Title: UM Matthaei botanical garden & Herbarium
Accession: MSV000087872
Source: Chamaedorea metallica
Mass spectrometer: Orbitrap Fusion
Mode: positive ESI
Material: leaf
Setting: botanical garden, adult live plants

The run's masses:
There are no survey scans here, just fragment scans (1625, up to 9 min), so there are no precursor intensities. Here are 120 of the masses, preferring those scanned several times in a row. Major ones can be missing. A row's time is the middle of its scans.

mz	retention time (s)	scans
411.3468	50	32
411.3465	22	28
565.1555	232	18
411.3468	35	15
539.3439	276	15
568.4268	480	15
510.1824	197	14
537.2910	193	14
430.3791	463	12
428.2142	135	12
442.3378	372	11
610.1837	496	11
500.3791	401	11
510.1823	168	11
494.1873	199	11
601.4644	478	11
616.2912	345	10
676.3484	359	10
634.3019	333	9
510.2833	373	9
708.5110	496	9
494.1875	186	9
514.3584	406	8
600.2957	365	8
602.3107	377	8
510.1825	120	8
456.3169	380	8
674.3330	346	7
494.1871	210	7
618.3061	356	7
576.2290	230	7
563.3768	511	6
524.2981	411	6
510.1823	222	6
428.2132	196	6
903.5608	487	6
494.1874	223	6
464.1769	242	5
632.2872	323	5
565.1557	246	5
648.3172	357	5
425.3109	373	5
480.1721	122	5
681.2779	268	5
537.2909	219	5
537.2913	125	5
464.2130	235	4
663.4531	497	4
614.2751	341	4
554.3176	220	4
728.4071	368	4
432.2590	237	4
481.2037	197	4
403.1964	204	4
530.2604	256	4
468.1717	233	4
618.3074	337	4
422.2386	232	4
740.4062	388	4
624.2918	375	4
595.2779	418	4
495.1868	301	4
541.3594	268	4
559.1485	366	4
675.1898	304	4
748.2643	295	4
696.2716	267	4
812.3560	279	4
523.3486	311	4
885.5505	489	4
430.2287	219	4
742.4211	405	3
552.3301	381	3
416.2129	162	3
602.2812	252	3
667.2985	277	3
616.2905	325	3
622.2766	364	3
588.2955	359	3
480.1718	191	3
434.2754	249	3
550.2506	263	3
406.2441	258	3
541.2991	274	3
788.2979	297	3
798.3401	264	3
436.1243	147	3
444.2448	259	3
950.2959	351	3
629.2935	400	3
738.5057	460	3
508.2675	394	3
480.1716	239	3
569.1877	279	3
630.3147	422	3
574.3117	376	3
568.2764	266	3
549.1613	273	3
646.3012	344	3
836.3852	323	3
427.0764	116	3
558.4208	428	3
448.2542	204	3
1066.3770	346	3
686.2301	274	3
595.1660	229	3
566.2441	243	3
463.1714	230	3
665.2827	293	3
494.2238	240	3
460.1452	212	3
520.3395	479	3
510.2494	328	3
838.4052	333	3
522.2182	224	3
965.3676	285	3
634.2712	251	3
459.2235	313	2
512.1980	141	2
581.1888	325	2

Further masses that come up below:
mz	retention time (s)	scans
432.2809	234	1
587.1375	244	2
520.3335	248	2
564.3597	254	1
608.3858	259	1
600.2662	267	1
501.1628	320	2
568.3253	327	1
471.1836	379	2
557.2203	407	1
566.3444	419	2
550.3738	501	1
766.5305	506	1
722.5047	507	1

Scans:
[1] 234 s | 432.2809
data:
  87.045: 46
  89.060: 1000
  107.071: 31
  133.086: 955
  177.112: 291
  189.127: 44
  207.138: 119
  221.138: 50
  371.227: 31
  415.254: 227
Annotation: [M+NH4]+ of C18H38O10, probably Nonaethylene glycol, OCCOCCOCCOCCOCCOCCOCCOCCOCCO. Estimated probability 0.87. Likely class: Organooxygen compounds.
Peak formulas, by exact mass:
m/z 87.045 C4H7O2+
m/z 89.060 C4H9O2+ from *CCOCCO
m/z 133.086 C6H13O3+ from *CCOCCOCCO
m/z 177.112 C8H17O4+ from *CCOCCOCCOCCO
m/z 189.127 C13H17O+
m/z 207.138 C13H19O2+
m/z 221.138 C10H21O5+ from *CCOCCOCCOCCOCCO
m/z 415.254 C18H39O10+ (NH3 lost)
Ranked candidates for C18H38O10 [M+NH4]+:
87% Nonaethylene glycol, OCCOCCOCCOCCOCCOCCOCCOCCOCCO
13% none of these

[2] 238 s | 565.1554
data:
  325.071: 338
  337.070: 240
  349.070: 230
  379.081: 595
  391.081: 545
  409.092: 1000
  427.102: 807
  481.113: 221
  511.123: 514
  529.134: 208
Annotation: C26H28O14, seen as [M+H]+. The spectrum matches Isoschaftoside, O=c1cc(-c2ccc(O)cc2)oc2c(C3OC(CO)C(O)C(O)C3O)c(O)c(C3OCC(O)C(O)C3O)c(O)c12 (MSI level 2). The spectrum does not separate it from Schaftoside (O=c1cc(-c2ccc(O)cc2)oc2c(C3OCC(O)C(O)C3O)c(O)c(C3OC(CO)C(O)C(O)C3O)c(O)c12). Class: Phenylpropanoids and polyketides / Flavonoids.
Peak formulas, by exact mass:
m/z 325.071 C18H13O6+
m/z 337.070 C19H13O6+
m/z 427.102 C22H19O9+
m/z 481.113 C25H21O10+
m/z 511.123 C26H23O11+ (3 H2O lost)
m/z 529.134 C26H25O12+ (2 H2O lost)

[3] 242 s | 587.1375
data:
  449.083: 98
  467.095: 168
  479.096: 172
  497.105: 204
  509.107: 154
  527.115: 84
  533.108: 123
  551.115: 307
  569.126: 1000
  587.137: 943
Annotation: Level 3: C26H28O14 | [M+Na]+ | Schaftoside or isomer | O=c1cc(-c2ccc(O)cc2)oc2c(C3OCC(O)C(O)C3O)c(O)c(C3OC(CO)C(O)C(O)C3O)c(O)c12 Alternative with the same formula: Isoschaftoside (O=c1cc(-c2ccc(O)cc2)oc2c(C3OC(CO)C(O)C(O)C3O)c(O)c(C3OCC(O)C(O)C3O)c(O)c12). Compound class: Phenylpropanoids and polyketides / Flavonoids.
Peak formulas, by exact mass:
m/z 449.083 C22H18NaO9+
m/z 467.095 C22H20NaO10+
m/z 479.096 C23H20NaO10+
m/z 497.105 C23H22NaO11+ (C3H6O3 lost)
m/z 527.115 C24H24NaO12+ (C2H4O2 lost)
m/z 569.126 C26H26NaO13+ (H2O lost)
m/z 587.137 precursor

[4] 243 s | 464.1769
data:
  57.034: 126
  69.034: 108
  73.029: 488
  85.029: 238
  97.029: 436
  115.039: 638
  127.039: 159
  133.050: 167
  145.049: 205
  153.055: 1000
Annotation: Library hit: Gaultherin; C19H26O12; [M+NH4]+; COC(=O)c1ccccc1OC1OC(COC2OCC(O)C(O)C2O)C(O)C(O)C1O. A positional isomer or stereoisomer could give the same spectrum.
Peak formulas, by exact mass:
m/z 57.034 C3H5O+
m/z 69.034 C4H5O+
m/z 73.029 C3H5O2+
m/z 85.029 C4H5O2+
m/z 97.029 C5H5O2+
m/z 115.039 C5H7O3+
m/z 133.050 C5H9O4+
m/z 145.049 C6H9O4+
m/z 153.055 C8H9O3+

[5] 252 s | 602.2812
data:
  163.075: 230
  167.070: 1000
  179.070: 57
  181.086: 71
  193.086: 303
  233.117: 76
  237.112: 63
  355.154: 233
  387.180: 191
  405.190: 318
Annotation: Tentatively COc1cc(CC(CO)C(COC2OC(CO)C(O)C(O)C2O)Cc2cc(OC)c(O)c(OC)c2)cc(OC)c1O or a related isomer (C28H40O13, [M+NH4]+). Estimated probability 0.51.
Peak formulas, by exact mass:
m/z 163.075 C10H11O2+
m/z 167.070 C9H11O3+
m/z 179.070 C10H11O3+
m/z 181.086 C10H13O3+
m/z 193.086 C11H13O3+
m/z 233.117 C14H17O3+
m/z 237.112 C13H17O4+
m/z 405.190 C22H29O7+
Ranked candidates for C28H40O13 [M+NH4]+:
23% COc1cc(CC(CO)C(COC2OC(CO)C(O)C(O)C2O)Cc2cc(OC)c(O)c(OC)c2)cc(OC)c1O
4% COCC(Cc1cc(OC)c(O)c(OC)c1)C(COC1OC(CO)C(O)C(O)C1O)Cc1cc(O)c(O)c(OC)c1
3% COc1cc(CC(CO)C(CO)Cc2cc(OC)c(OC3OC(CO)C(O)C(O)C3O)c(OC)c2)cc(OC)c1O
70% none of these

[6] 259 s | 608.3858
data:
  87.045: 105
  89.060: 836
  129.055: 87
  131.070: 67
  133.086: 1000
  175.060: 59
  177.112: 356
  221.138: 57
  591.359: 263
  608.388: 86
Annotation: C26H54O14, [M+NH4]+: HO-PEG13-OH or an isomer (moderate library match). OCCOCCOCCOCCOCCOCCOCCOCCOCCOCCOCCOCCOCCO.
Peak formulas, by exact mass:
m/z 87.045 C4H7O2+
m/z 89.060 C4H9O2+
m/z 133.086 C6H13O3+
m/z 177.112 C8H17O4+
m/z 221.138 C10H21O5+
m/z 608.388 precursor

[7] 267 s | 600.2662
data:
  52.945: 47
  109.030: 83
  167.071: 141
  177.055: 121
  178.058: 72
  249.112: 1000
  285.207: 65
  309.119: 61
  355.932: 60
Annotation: Tentatively Lyoniresinol 9'-glucoside, COc1cc(C2c3c(cc(OC)c(O)c3OC)CC(CO)C2COC2OC(CO)C(O)C(O)C2O)cc(OC)c1O or a related isomer (C28H38O13, [M+NH4]+). Estimated probability 0.61.
Peak formulas, by exact mass:
m/z 167.071 C9H11O3+
m/z 177.055 C10H9O3+
m/z 249.112 C14H17O4+
m/z 285.207 C16H29O4+
m/z 309.119 C12H21O9+

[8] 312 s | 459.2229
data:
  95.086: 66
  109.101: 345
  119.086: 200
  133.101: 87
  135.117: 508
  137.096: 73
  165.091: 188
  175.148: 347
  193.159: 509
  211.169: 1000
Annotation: Tentatively CC1=CC(=O)CC(C)(C)C1CCC(C)OC1OC(COC(=O)CC(=O)O)C(O)C(O)C1O or a related isomer (C22H34O10, [M+H]+). Estimated probability 0.70. Likely class: Fatty Acyls.
Peak formulas, by exact mass:
m/z 95.086 C7H11+
m/z 109.101 C8H13+
m/z 119.086 C9H11+
m/z 133.101 C10H13+
m/z 135.117 C10H15+
m/z 137.096 C9H13O+
m/z 165.091 C10H13O2+
m/z 175.148 C13H19+
m/z 193.159 C13H21O+
m/z 211.169 C13H23O2+

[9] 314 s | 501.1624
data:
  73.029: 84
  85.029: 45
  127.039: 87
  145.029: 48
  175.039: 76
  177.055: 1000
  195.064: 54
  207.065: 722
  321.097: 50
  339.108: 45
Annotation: [M+H-H2O]+ of C22H30O14; probably Arillatose B, COc1cc(C=CC(=O)OCC2OC(OC3(CO)OC(CO)C(O)C3O)C(O)C(O)C2O)ccc1O or a near isomer. Estimated probability 0.79.
Peak formulas, by exact mass:
m/z 73.029 C3H5O2+
m/z 85.029 C4H5O2+
m/z 145.029 C9H5O2+
m/z 175.039 C10H7O3+
m/z 177.055 C10H9O3+
m/z 195.064 C10H11O4+
m/z 207.065 C11H11O4+
m/z 321.097 C16H17O7+
m/z 339.108 C16H19O8+

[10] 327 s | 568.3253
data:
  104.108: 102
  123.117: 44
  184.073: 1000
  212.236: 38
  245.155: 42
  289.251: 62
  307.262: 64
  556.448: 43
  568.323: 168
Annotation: Tentatively the lipid PC 18:1;O2 (C26H50NO10P, [M+H]+). Estimated probability 0.76.
Peak formulas, by exact mass:
m/z 104.108 C5H14NO+
m/z 123.117 C9H15+
m/z 184.073 C5H15NO4P+
m/z 245.155 C16H21O2+
m/z 568.323 precursor

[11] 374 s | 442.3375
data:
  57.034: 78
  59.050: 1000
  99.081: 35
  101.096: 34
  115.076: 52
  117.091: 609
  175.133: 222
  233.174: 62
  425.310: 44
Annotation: [M+NH4]+ of C21H44O8, probably PPG (7), CC(O)COC(C)COC(C)COC(C)COC(C)COC(C)COC(C)CO. Estimated probability 0.86.
Peak formulas, by exact mass:
m/z 57.034 C3H5O+
m/z 59.050 C3H7O+
m/z 115.076 C6H11O2+
m/z 117.091 C6H13O2+
m/z 175.133 C9H19O3+
m/z 233.174 C12H25O4+
m/z 425.310 C21H45O8+ (NH3 lost)
Ranked candidates for C21H44O8 [M+NH4]+:
86% PPG (7), CC(O)COC(C)COC(C)COC(C)COC(C)COC(C)COC(C)CO
3% CC(O)COCC(C)OCC(C)OCC(C)OCC(C)OCC(C)OCC(C)O
11% none of these

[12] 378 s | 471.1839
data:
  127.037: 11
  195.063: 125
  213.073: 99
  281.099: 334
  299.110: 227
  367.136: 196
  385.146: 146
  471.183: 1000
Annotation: [M+Na]+ of C20H32O11, probably CC(O)CC(=O)OC(C)CC(=O)OC(C)CC(=O)OC(C)CC(=O)OC(C)CC(=O)O. Estimated probability 0.78. Likely class: Carboxylic acids and derivatives.
Peak formulas, by exact mass:
m/z 195.063 C8H12NaO4+
m/z 213.073 C8H14NaO5+
m/z 281.099 C12H18NaO6+
m/z 299.110 C12H20NaO7+
m/z 367.136 C16H24NaO8+
m/z 385.146 C16H26NaO9+ (C4H6O2 lost)
m/z 471.183 precursor
Ranked candidates for C20H32O11 [M+Na]+:
78% CC(O)CC(=O)OC(C)CC(=O)OC(C)CC(=O)OC(C)CC(=O)OC(C)CC(=O)O
22% none of these

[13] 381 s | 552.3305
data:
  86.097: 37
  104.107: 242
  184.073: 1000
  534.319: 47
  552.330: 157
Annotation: Tentatively the lipid LPC 18:2;O2 (C26H50NO9P, [M+H]+). Estimated probability 0.91.
Peak formulas, by exact mass:
m/z 104.107 C5H14NO+
m/z 184.073 C5H15NO4P+
m/z 534.319 C26H49NO8P+ (H2O lost)
m/z 552.330 precursor

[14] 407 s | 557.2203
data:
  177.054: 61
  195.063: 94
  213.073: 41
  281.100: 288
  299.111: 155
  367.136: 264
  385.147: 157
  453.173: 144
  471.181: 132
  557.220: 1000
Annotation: [M+Na]+ of C24H38O13, probably CC(O)CC(=O)OC(C)CC(=O)OC(C)CC(=O)OC(C)CC(=O)OC(C)CC(=O)OC(C)CC(=O)O. Estimated probability 0.79. Likely class: Carboxylic acids and derivatives.
Peak formulas, by exact mass:
m/z 177.054 C10H9O3+
m/z 195.063 C8H12NaO4+
m/z 281.100 C12H18NaO6+
m/z 299.111 C12H20NaO7+
m/z 367.136 C16H24NaO8+
m/z 385.147 C16H26NaO9+
m/z 453.173 C20H30NaO10+
m/z 557.220 precursor
Ranked candidates for C24H38O13 [M+Na]+:
79% CC(O)CC(=O)OC(C)CC(=O)OC(C)CC(=O)OC(C)CC(=O)OC(C)CC(=O)OC(C)CC(=O)O
21% none of these

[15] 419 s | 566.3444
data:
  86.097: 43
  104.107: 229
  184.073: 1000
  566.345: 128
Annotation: Tentatively the lipid PC 19:1;O (C27H52NO9P, [M+H]+). Estimated probability 0.87.
Peak formulas, by exact mass:
m/z 86.097 C5H12N+
m/z 104.107 C5H14NO+
m/z 184.073 C5H15NO4P+
m/z 566.345 precursor

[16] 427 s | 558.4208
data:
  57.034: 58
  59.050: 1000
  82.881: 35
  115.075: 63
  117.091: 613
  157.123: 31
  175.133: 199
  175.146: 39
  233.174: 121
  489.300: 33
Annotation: C27H56O10, seen as [M+NH4]+; assigned to PPG (9), CC(O)COC(C)COC(C)COC(C)COC(C)COC(C)COC(C)COC(C)COC(C)CO. Estimated probability 0.96. Likely class: Organooxygen compounds.
Peak formulas, by exact mass:
m/z 57.034 C3H5O+
m/z 59.050 C3H7O+
m/z 115.075 C6H11O2+
m/z 117.091 C6H13O2+
m/z 175.133 C9H19O3+
m/z 233.174 C12H25O4+
Ranked candidates for C27H56O10 [M+NH4]+:
96% PPG (9), CC(O)COC(C)COC(C)COC(C)COC(C)COC(C)COC(C)COC(C)COC(C)CO
4% none of these

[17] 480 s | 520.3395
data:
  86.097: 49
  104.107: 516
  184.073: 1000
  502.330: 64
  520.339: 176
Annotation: Lipid: LPC 18:2 (C26H50NO7P, [M+H]+).
Peak formulas, by exact mass:
m/z 86.097 C5H12N+
m/z 104.107 C5H14NO+
m/z 184.073 C5H15NO4P+
m/z 502.330 C26H49NO6P+ (H2O lost)
m/z 520.339 precursor

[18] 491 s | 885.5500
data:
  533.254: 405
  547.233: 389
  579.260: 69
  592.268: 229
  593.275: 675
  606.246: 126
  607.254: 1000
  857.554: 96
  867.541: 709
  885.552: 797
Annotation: Tentatively Pheophytin-b, C=Cc1c(C)c2cc3nc(c4c5[nH]c(cc6nc(cc1[nH]2)C(C=O)=C6CC)c(C)c5C(=O)C4C(=O)OC)C(CCC(=O)OCC=C(C)CCCC(C)CCCC(C)CCCC(C)C)C3C or a related isomer (C55H72N4O6, [M+H]+). Estimated probability 0.58. Likely class: Tetrapyrroles and derivatives. This scan alone may not settle the call.
Peak formulas, by exact mass:
m/z 533.254 C33H33N4O3+
m/z 547.233 C33H31N4O4+
m/z 579.260 C34H35N4O5+
m/z 592.268 C37H38NO6+
m/z 593.275 C35H37N4O5+
m/z 606.246 C35H34N4O6+•
m/z 607.254 C35H35N4O6+
m/z 867.541 C55H71N4O5+ (H2O lost)
m/z 885.552 precursor

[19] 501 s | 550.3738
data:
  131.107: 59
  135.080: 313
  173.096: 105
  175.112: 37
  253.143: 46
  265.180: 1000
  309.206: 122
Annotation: Tentatively CCCCOCCOCC(O)COc1ccc(C(C)(C)c2ccc(OCC(O)COCCCC)cc2)cc1 (C31H48O7, [M+NH4]+). Estimated probability 0.65. Likely class: Benzene and substituted derivatives.
Peak formulas, by exact mass:
m/z 131.107 C7H15O2+
m/z 135.080 C9H11O+
m/z 173.096 C12H13O+
m/z 253.143 C14H21O4+
m/z 265.180 C16H25O3+
m/z 309.206 C18H29O4+
Ranked candidates for C31H48O7 [M+NH4]+:
65% CCCCOCCOCC(O)COc1ccc(C(C)(C)c2ccc(OCC(O)COCCCC)cc2)cc1
3% CC(C)COCCOCC(O)COc1ccc(C(C)(C)c2ccc(OCC(O)COCC(C)C)cc2)cc1 (in silico)
32% none of these

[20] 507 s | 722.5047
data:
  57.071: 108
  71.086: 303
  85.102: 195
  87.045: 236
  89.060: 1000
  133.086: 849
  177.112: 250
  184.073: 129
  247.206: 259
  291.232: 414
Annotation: Tentatively CCCCCCCCCc1ccc(OCCOCCOCCOCCOCCOCCOCCOCCOCCOCCOCCO)cc1 or a related isomer (C37H68O12, [M+NH4]+). Estimated probability 0.52. Likely class: Phenol ethers.
Peak formulas, by exact mass:
m/z 57.071 C4H9+
m/z 71.086 C5H11+
m/z 85.102 C6H13+
m/z 87.045 C4H7O2+
m/z 89.060 C4H9O2+
m/z 133.086 C6H13O3+
m/z 177.112 C8H17O4+
m/z 247.206 C17H27O+
m/z 291.232 C19H31O2+
Ranked candidates for C37H68O12 [M+NH4]+:
37% CCCCCCCCCc1ccc(OCCOCCOCCOCCOCCOCCOCCOCCOCCOCCOCCO)cc1
11% CCCCCCC(C)(C)c1ccc(OCCOCCOCCOCCOCCOCCOCCOCCOCCOCCOCCO)cc1
6% CCC(C)CCC(CC)c1ccc(OCCOCCOCCOCCOCCOCCOCCOCCOCCOCCOCCO)cc1
46% none of these

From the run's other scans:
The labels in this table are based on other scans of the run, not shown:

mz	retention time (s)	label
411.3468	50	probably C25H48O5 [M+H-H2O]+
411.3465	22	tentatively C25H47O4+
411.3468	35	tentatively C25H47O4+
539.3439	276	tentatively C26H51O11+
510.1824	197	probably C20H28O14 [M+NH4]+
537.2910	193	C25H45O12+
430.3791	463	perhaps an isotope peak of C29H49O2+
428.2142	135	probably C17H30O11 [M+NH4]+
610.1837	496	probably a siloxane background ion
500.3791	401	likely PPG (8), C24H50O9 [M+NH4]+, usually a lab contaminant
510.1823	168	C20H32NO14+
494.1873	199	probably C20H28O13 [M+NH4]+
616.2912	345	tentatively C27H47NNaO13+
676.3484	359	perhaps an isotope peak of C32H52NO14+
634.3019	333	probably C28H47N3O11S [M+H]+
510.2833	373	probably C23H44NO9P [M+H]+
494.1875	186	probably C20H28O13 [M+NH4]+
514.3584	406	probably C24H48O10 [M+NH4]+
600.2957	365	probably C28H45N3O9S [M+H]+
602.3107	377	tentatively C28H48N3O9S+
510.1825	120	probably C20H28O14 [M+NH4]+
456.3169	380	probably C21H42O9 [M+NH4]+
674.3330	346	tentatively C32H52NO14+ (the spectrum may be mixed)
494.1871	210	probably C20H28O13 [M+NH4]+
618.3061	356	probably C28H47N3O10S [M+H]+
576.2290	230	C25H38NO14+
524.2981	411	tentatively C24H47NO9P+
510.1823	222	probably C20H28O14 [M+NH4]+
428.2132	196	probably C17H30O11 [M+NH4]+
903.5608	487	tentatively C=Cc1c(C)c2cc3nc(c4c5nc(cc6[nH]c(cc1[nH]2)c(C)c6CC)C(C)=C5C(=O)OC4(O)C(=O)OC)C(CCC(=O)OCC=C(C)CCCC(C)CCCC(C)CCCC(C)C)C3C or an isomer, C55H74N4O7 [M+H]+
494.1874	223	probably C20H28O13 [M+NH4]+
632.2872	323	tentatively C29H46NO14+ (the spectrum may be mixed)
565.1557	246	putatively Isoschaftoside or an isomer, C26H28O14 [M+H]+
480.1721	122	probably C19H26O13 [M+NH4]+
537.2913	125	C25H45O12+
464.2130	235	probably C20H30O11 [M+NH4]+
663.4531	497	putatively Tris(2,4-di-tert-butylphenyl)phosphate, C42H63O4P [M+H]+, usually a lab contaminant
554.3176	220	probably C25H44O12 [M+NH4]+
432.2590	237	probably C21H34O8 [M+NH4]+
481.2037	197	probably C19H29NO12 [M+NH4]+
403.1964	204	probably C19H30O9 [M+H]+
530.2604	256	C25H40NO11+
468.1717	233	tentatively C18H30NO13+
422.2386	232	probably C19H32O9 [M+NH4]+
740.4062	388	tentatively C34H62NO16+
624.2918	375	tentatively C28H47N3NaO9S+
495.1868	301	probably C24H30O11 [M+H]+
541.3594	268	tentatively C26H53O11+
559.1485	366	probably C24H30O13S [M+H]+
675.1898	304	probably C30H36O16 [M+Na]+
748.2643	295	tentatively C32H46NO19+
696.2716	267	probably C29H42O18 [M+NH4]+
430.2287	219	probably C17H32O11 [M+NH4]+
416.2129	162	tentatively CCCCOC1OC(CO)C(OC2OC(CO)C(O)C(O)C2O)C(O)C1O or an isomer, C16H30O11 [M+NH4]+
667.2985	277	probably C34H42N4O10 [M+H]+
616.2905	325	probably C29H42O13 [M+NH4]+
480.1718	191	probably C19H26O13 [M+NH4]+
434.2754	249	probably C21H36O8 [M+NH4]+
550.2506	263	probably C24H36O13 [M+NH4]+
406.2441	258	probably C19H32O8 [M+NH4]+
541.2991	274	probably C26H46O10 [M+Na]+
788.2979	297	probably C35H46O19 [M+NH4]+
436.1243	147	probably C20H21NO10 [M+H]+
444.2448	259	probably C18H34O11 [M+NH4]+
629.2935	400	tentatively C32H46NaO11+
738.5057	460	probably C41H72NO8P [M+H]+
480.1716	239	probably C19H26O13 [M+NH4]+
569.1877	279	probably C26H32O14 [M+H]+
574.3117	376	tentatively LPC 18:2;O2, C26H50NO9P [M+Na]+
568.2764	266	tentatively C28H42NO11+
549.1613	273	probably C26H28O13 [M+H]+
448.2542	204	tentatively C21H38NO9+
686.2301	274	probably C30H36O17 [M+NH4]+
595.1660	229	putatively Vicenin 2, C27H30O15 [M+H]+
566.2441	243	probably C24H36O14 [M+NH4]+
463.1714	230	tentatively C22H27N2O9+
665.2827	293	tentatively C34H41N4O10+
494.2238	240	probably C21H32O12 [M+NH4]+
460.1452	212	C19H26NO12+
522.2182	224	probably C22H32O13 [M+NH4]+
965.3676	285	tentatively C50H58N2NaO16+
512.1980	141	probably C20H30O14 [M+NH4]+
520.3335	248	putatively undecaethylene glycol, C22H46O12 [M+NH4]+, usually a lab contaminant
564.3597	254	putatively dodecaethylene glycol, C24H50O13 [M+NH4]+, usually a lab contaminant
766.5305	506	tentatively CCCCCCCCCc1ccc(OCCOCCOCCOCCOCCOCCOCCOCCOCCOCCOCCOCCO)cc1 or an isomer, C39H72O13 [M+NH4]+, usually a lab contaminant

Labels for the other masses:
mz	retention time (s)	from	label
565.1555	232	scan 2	putatively Isoschaftoside or an isomer, C26H28O14 [M+H]+
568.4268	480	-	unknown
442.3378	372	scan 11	likely PPG (7), C21H44O8 [M+NH4]+, usually a lab contaminant
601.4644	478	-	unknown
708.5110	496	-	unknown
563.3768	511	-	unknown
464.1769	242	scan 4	putatively Gaultherin or an isomer, C19H26O12 [M+NH4]+
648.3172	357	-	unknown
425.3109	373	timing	probably [M+H]+ of the molecule that gives 442.3378 (likely PPG (7)), usually a lab contaminant
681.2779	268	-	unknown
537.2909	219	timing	probably [M+H]+ of the molecule that gives 554.3176 (C25H44O12)
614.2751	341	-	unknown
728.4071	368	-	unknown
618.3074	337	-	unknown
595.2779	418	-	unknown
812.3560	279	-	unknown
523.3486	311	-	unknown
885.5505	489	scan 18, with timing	tentatively Pheophytin-b or an isomer, C55H72N4O6 [M+H]+, though it may just be [M+H-H2O]+ of the molecule that gives 903.5608 (C55H74N4O7)
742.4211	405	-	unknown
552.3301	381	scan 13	tentatively LPC 18:2;O2, C26H50NO9P [M+H]+
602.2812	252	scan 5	tentatively COc1cc(CC(CO)C(COC2OC(CO)C(O)C(O)C2O)Cc2cc(OC)c(O)c(OC)c2)cc(OC)c1O or an isomer, C28H40O13 [M+NH4]+
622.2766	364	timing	probably [M+Na]+ of the molecule that gives 600.2957 (C28H45N3O9S)
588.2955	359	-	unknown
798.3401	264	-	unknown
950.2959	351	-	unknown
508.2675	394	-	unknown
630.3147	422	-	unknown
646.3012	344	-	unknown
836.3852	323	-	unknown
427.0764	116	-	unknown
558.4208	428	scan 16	PPG (9), C27H56O10 [M+NH4]+, usually a lab contaminant
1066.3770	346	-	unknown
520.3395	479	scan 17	LPC 18:2, C26H50NO7P [M+H]+
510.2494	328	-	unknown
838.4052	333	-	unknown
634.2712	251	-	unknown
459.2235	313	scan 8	tentatively CC1=CC(=O)CC(C)(C)C1CCC(C)OC1OC(COC(=O)CC(=O)O)C(O)C(O)C1O or an isomer, C22H34O10 [M+H]+
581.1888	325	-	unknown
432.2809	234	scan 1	likely Nonaethylene glycol, C18H38O10 [M+NH4]+, usually a lab contaminant
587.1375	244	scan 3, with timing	tentatively Schaftoside or an isomer, C26H28O14 [M+Na]+, though it may just be [M+Na]+ of the molecule that gives 565.1557 (putatively Isoschaftoside or an isomer)
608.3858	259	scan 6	tentatively HO-PEG13-OH or an isomer, C26H54O14 [M+NH4]+, usually a lab contaminant
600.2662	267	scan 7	tentatively Lyoniresinol 9'-glucoside or an isomer, C28H38O13 [M+NH4]+
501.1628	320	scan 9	likely Arillatose B or an isomer, C22H30O14 [M+H-H2O]+
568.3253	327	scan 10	tentatively PC 18:1;O2, C26H50NO10P [M+H]+
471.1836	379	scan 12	likely CC(O)CC(=O)OC(C)CC(=O)OC(C)CC(=O)OC(C)CC(=O)OC(C)CC(=O)O, C20H32O11 [M+Na]+
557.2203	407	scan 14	likely CC(O)CC(=O)OC(C)CC(=O)OC(C)CC(=O)OC(C)CC(=O)OC(C)CC(=O)OC(C)CC(=O)O, C24H38O13 [M+Na]+, usually a lab contaminant
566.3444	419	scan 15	tentatively PC 19:1;O, C27H52NO9P [M+H]+
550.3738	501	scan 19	tentatively CCCCOCCOCC(O)COc1ccc(C(C)(C)c2ccc(OCC(O)COCCCC)cc2)cc1, C31H48O7 [M+NH4]+, usually a lab contaminant
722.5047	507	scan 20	tentatively CCCCCCCCCc1ccc(OCCOCCOCCOCCOCCOCCOCCOCCOCCOCCOCCO)cc1 or an isomer, C37H68O12 [M+NH4]+, usually a lab contaminant

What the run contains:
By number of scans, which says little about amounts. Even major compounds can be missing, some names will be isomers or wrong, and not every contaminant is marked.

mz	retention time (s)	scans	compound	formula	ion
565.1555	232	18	putatively Isoschaftoside or an isomer	C26H28O14	[M+H]+
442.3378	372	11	likely PPG (7), usually a lab contaminant	C21H44O8	[M+NH4]+
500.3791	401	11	likely PPG (8), usually a lab contaminant	C24H50O9	[M+NH4]+
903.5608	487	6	tentatively C=Cc1c(C)c2cc3nc(c4c5nc(cc6[nH]c(cc1[nH]2)c(C)c6CC)C(C)=C5C(=O)OC4(O)C(=O)OC)C(CCC(=O)OCC=C(C)CCCC(C)CCCC(C)CCCC(C)C)C3C or an isomer	C55H74N4O7	[M+H]+
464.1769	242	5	putatively Gaultherin or an isomer	C19H26O12	[M+NH4]+
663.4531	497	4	putatively Tris(2,4-di-tert-butylphenyl)phosphate, usually a lab contaminant	C42H63O4P	[M+H]+
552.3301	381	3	tentatively LPC 18:2;O2	C26H50NO9P	[M+H]+
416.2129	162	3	tentatively CCCCOC1OC(CO)C(OC2OC(CO)C(O)C(O)C2O)C(O)C1O or an isomer	C16H30O11	[M+NH4]+
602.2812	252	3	tentatively COc1cc(CC(CO)C(COC2OC(CO)C(O)C(O)C2O)Cc2cc(OC)c(O)c(OC)c2)cc(OC)c1O or an isomer	C28H40O13	[M+NH4]+
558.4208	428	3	PPG (9), usually a lab contaminant	C27H56O10	[M+NH4]+
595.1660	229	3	putatively Vicenin 2	C27H30O15	[M+H]+
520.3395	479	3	LPC 18:2	C26H50NO7P	[M+H]+
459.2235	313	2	tentatively CC1=CC(=O)CC(C)(C)C1CCC(C)OC1OC(COC(=O)CC(=O)O)C(O)C(O)C1O or an isomer	C22H34O10	[M+H]+
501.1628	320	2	likely Arillatose B or an isomer	C22H30O14	[M+H-H2O]+
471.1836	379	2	likely CC(O)CC(=O)OC(C)CC(=O)OC(C)CC(=O)OC(C)CC(=O)OC(C)CC(=O)O	C20H32O11	[M+Na]+
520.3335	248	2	putatively undecaethylene glycol, usually a lab contaminant	C22H46O12	[M+NH4]+
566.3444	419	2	tentatively PC 19:1;O	C27H52NO9P	[M+H]+
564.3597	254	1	putatively dodecaethylene glycol, usually a lab contaminant	C24H50O13	[M+NH4]+
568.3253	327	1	tentatively PC 18:1;O2	C26H50NO10P	[M+H]+
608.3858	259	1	tentatively HO-PEG13-OH or an isomer, usually a lab contaminant	C26H54O14	[M+NH4]+
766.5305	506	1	tentatively CCCCCCCCCc1ccc(OCCOCCOCCOCCOCCOCCOCCOCCOCCOCCOCCOCCO)cc1 or an isomer, usually a lab contaminant	C39H72O13	[M+NH4]+
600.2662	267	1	tentatively Lyoniresinol 9'-glucoside or an isomer	C28H38O13	[M+NH4]+
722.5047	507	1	tentatively CCCCCCCCCc1ccc(OCCOCCOCCOCCOCCOCCOCCOCCOCCOCCOCCO)cc1 or an isomer, usually a lab contaminant	C37H68O12	[M+NH4]+
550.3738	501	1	tentatively CCCCOCCOCC(O)COc1ccc(C(C)(C)c2ccc(OCC(O)COCCCC)cc2)cc1, usually a lab contaminant	C31H48O7	[M+NH4]+
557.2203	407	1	likely CC(O)CC(=O)OC(C)CC(=O)OC(C)CC(=O)OC(C)CC(=O)OC(C)CC(=O)OC(C)CC(=O)O, usually a lab contaminant	C24H38O13	[M+Na]+
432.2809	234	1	likely Nonaethylene glycol, usually a lab contaminant	C18H38O10	[M+NH4]+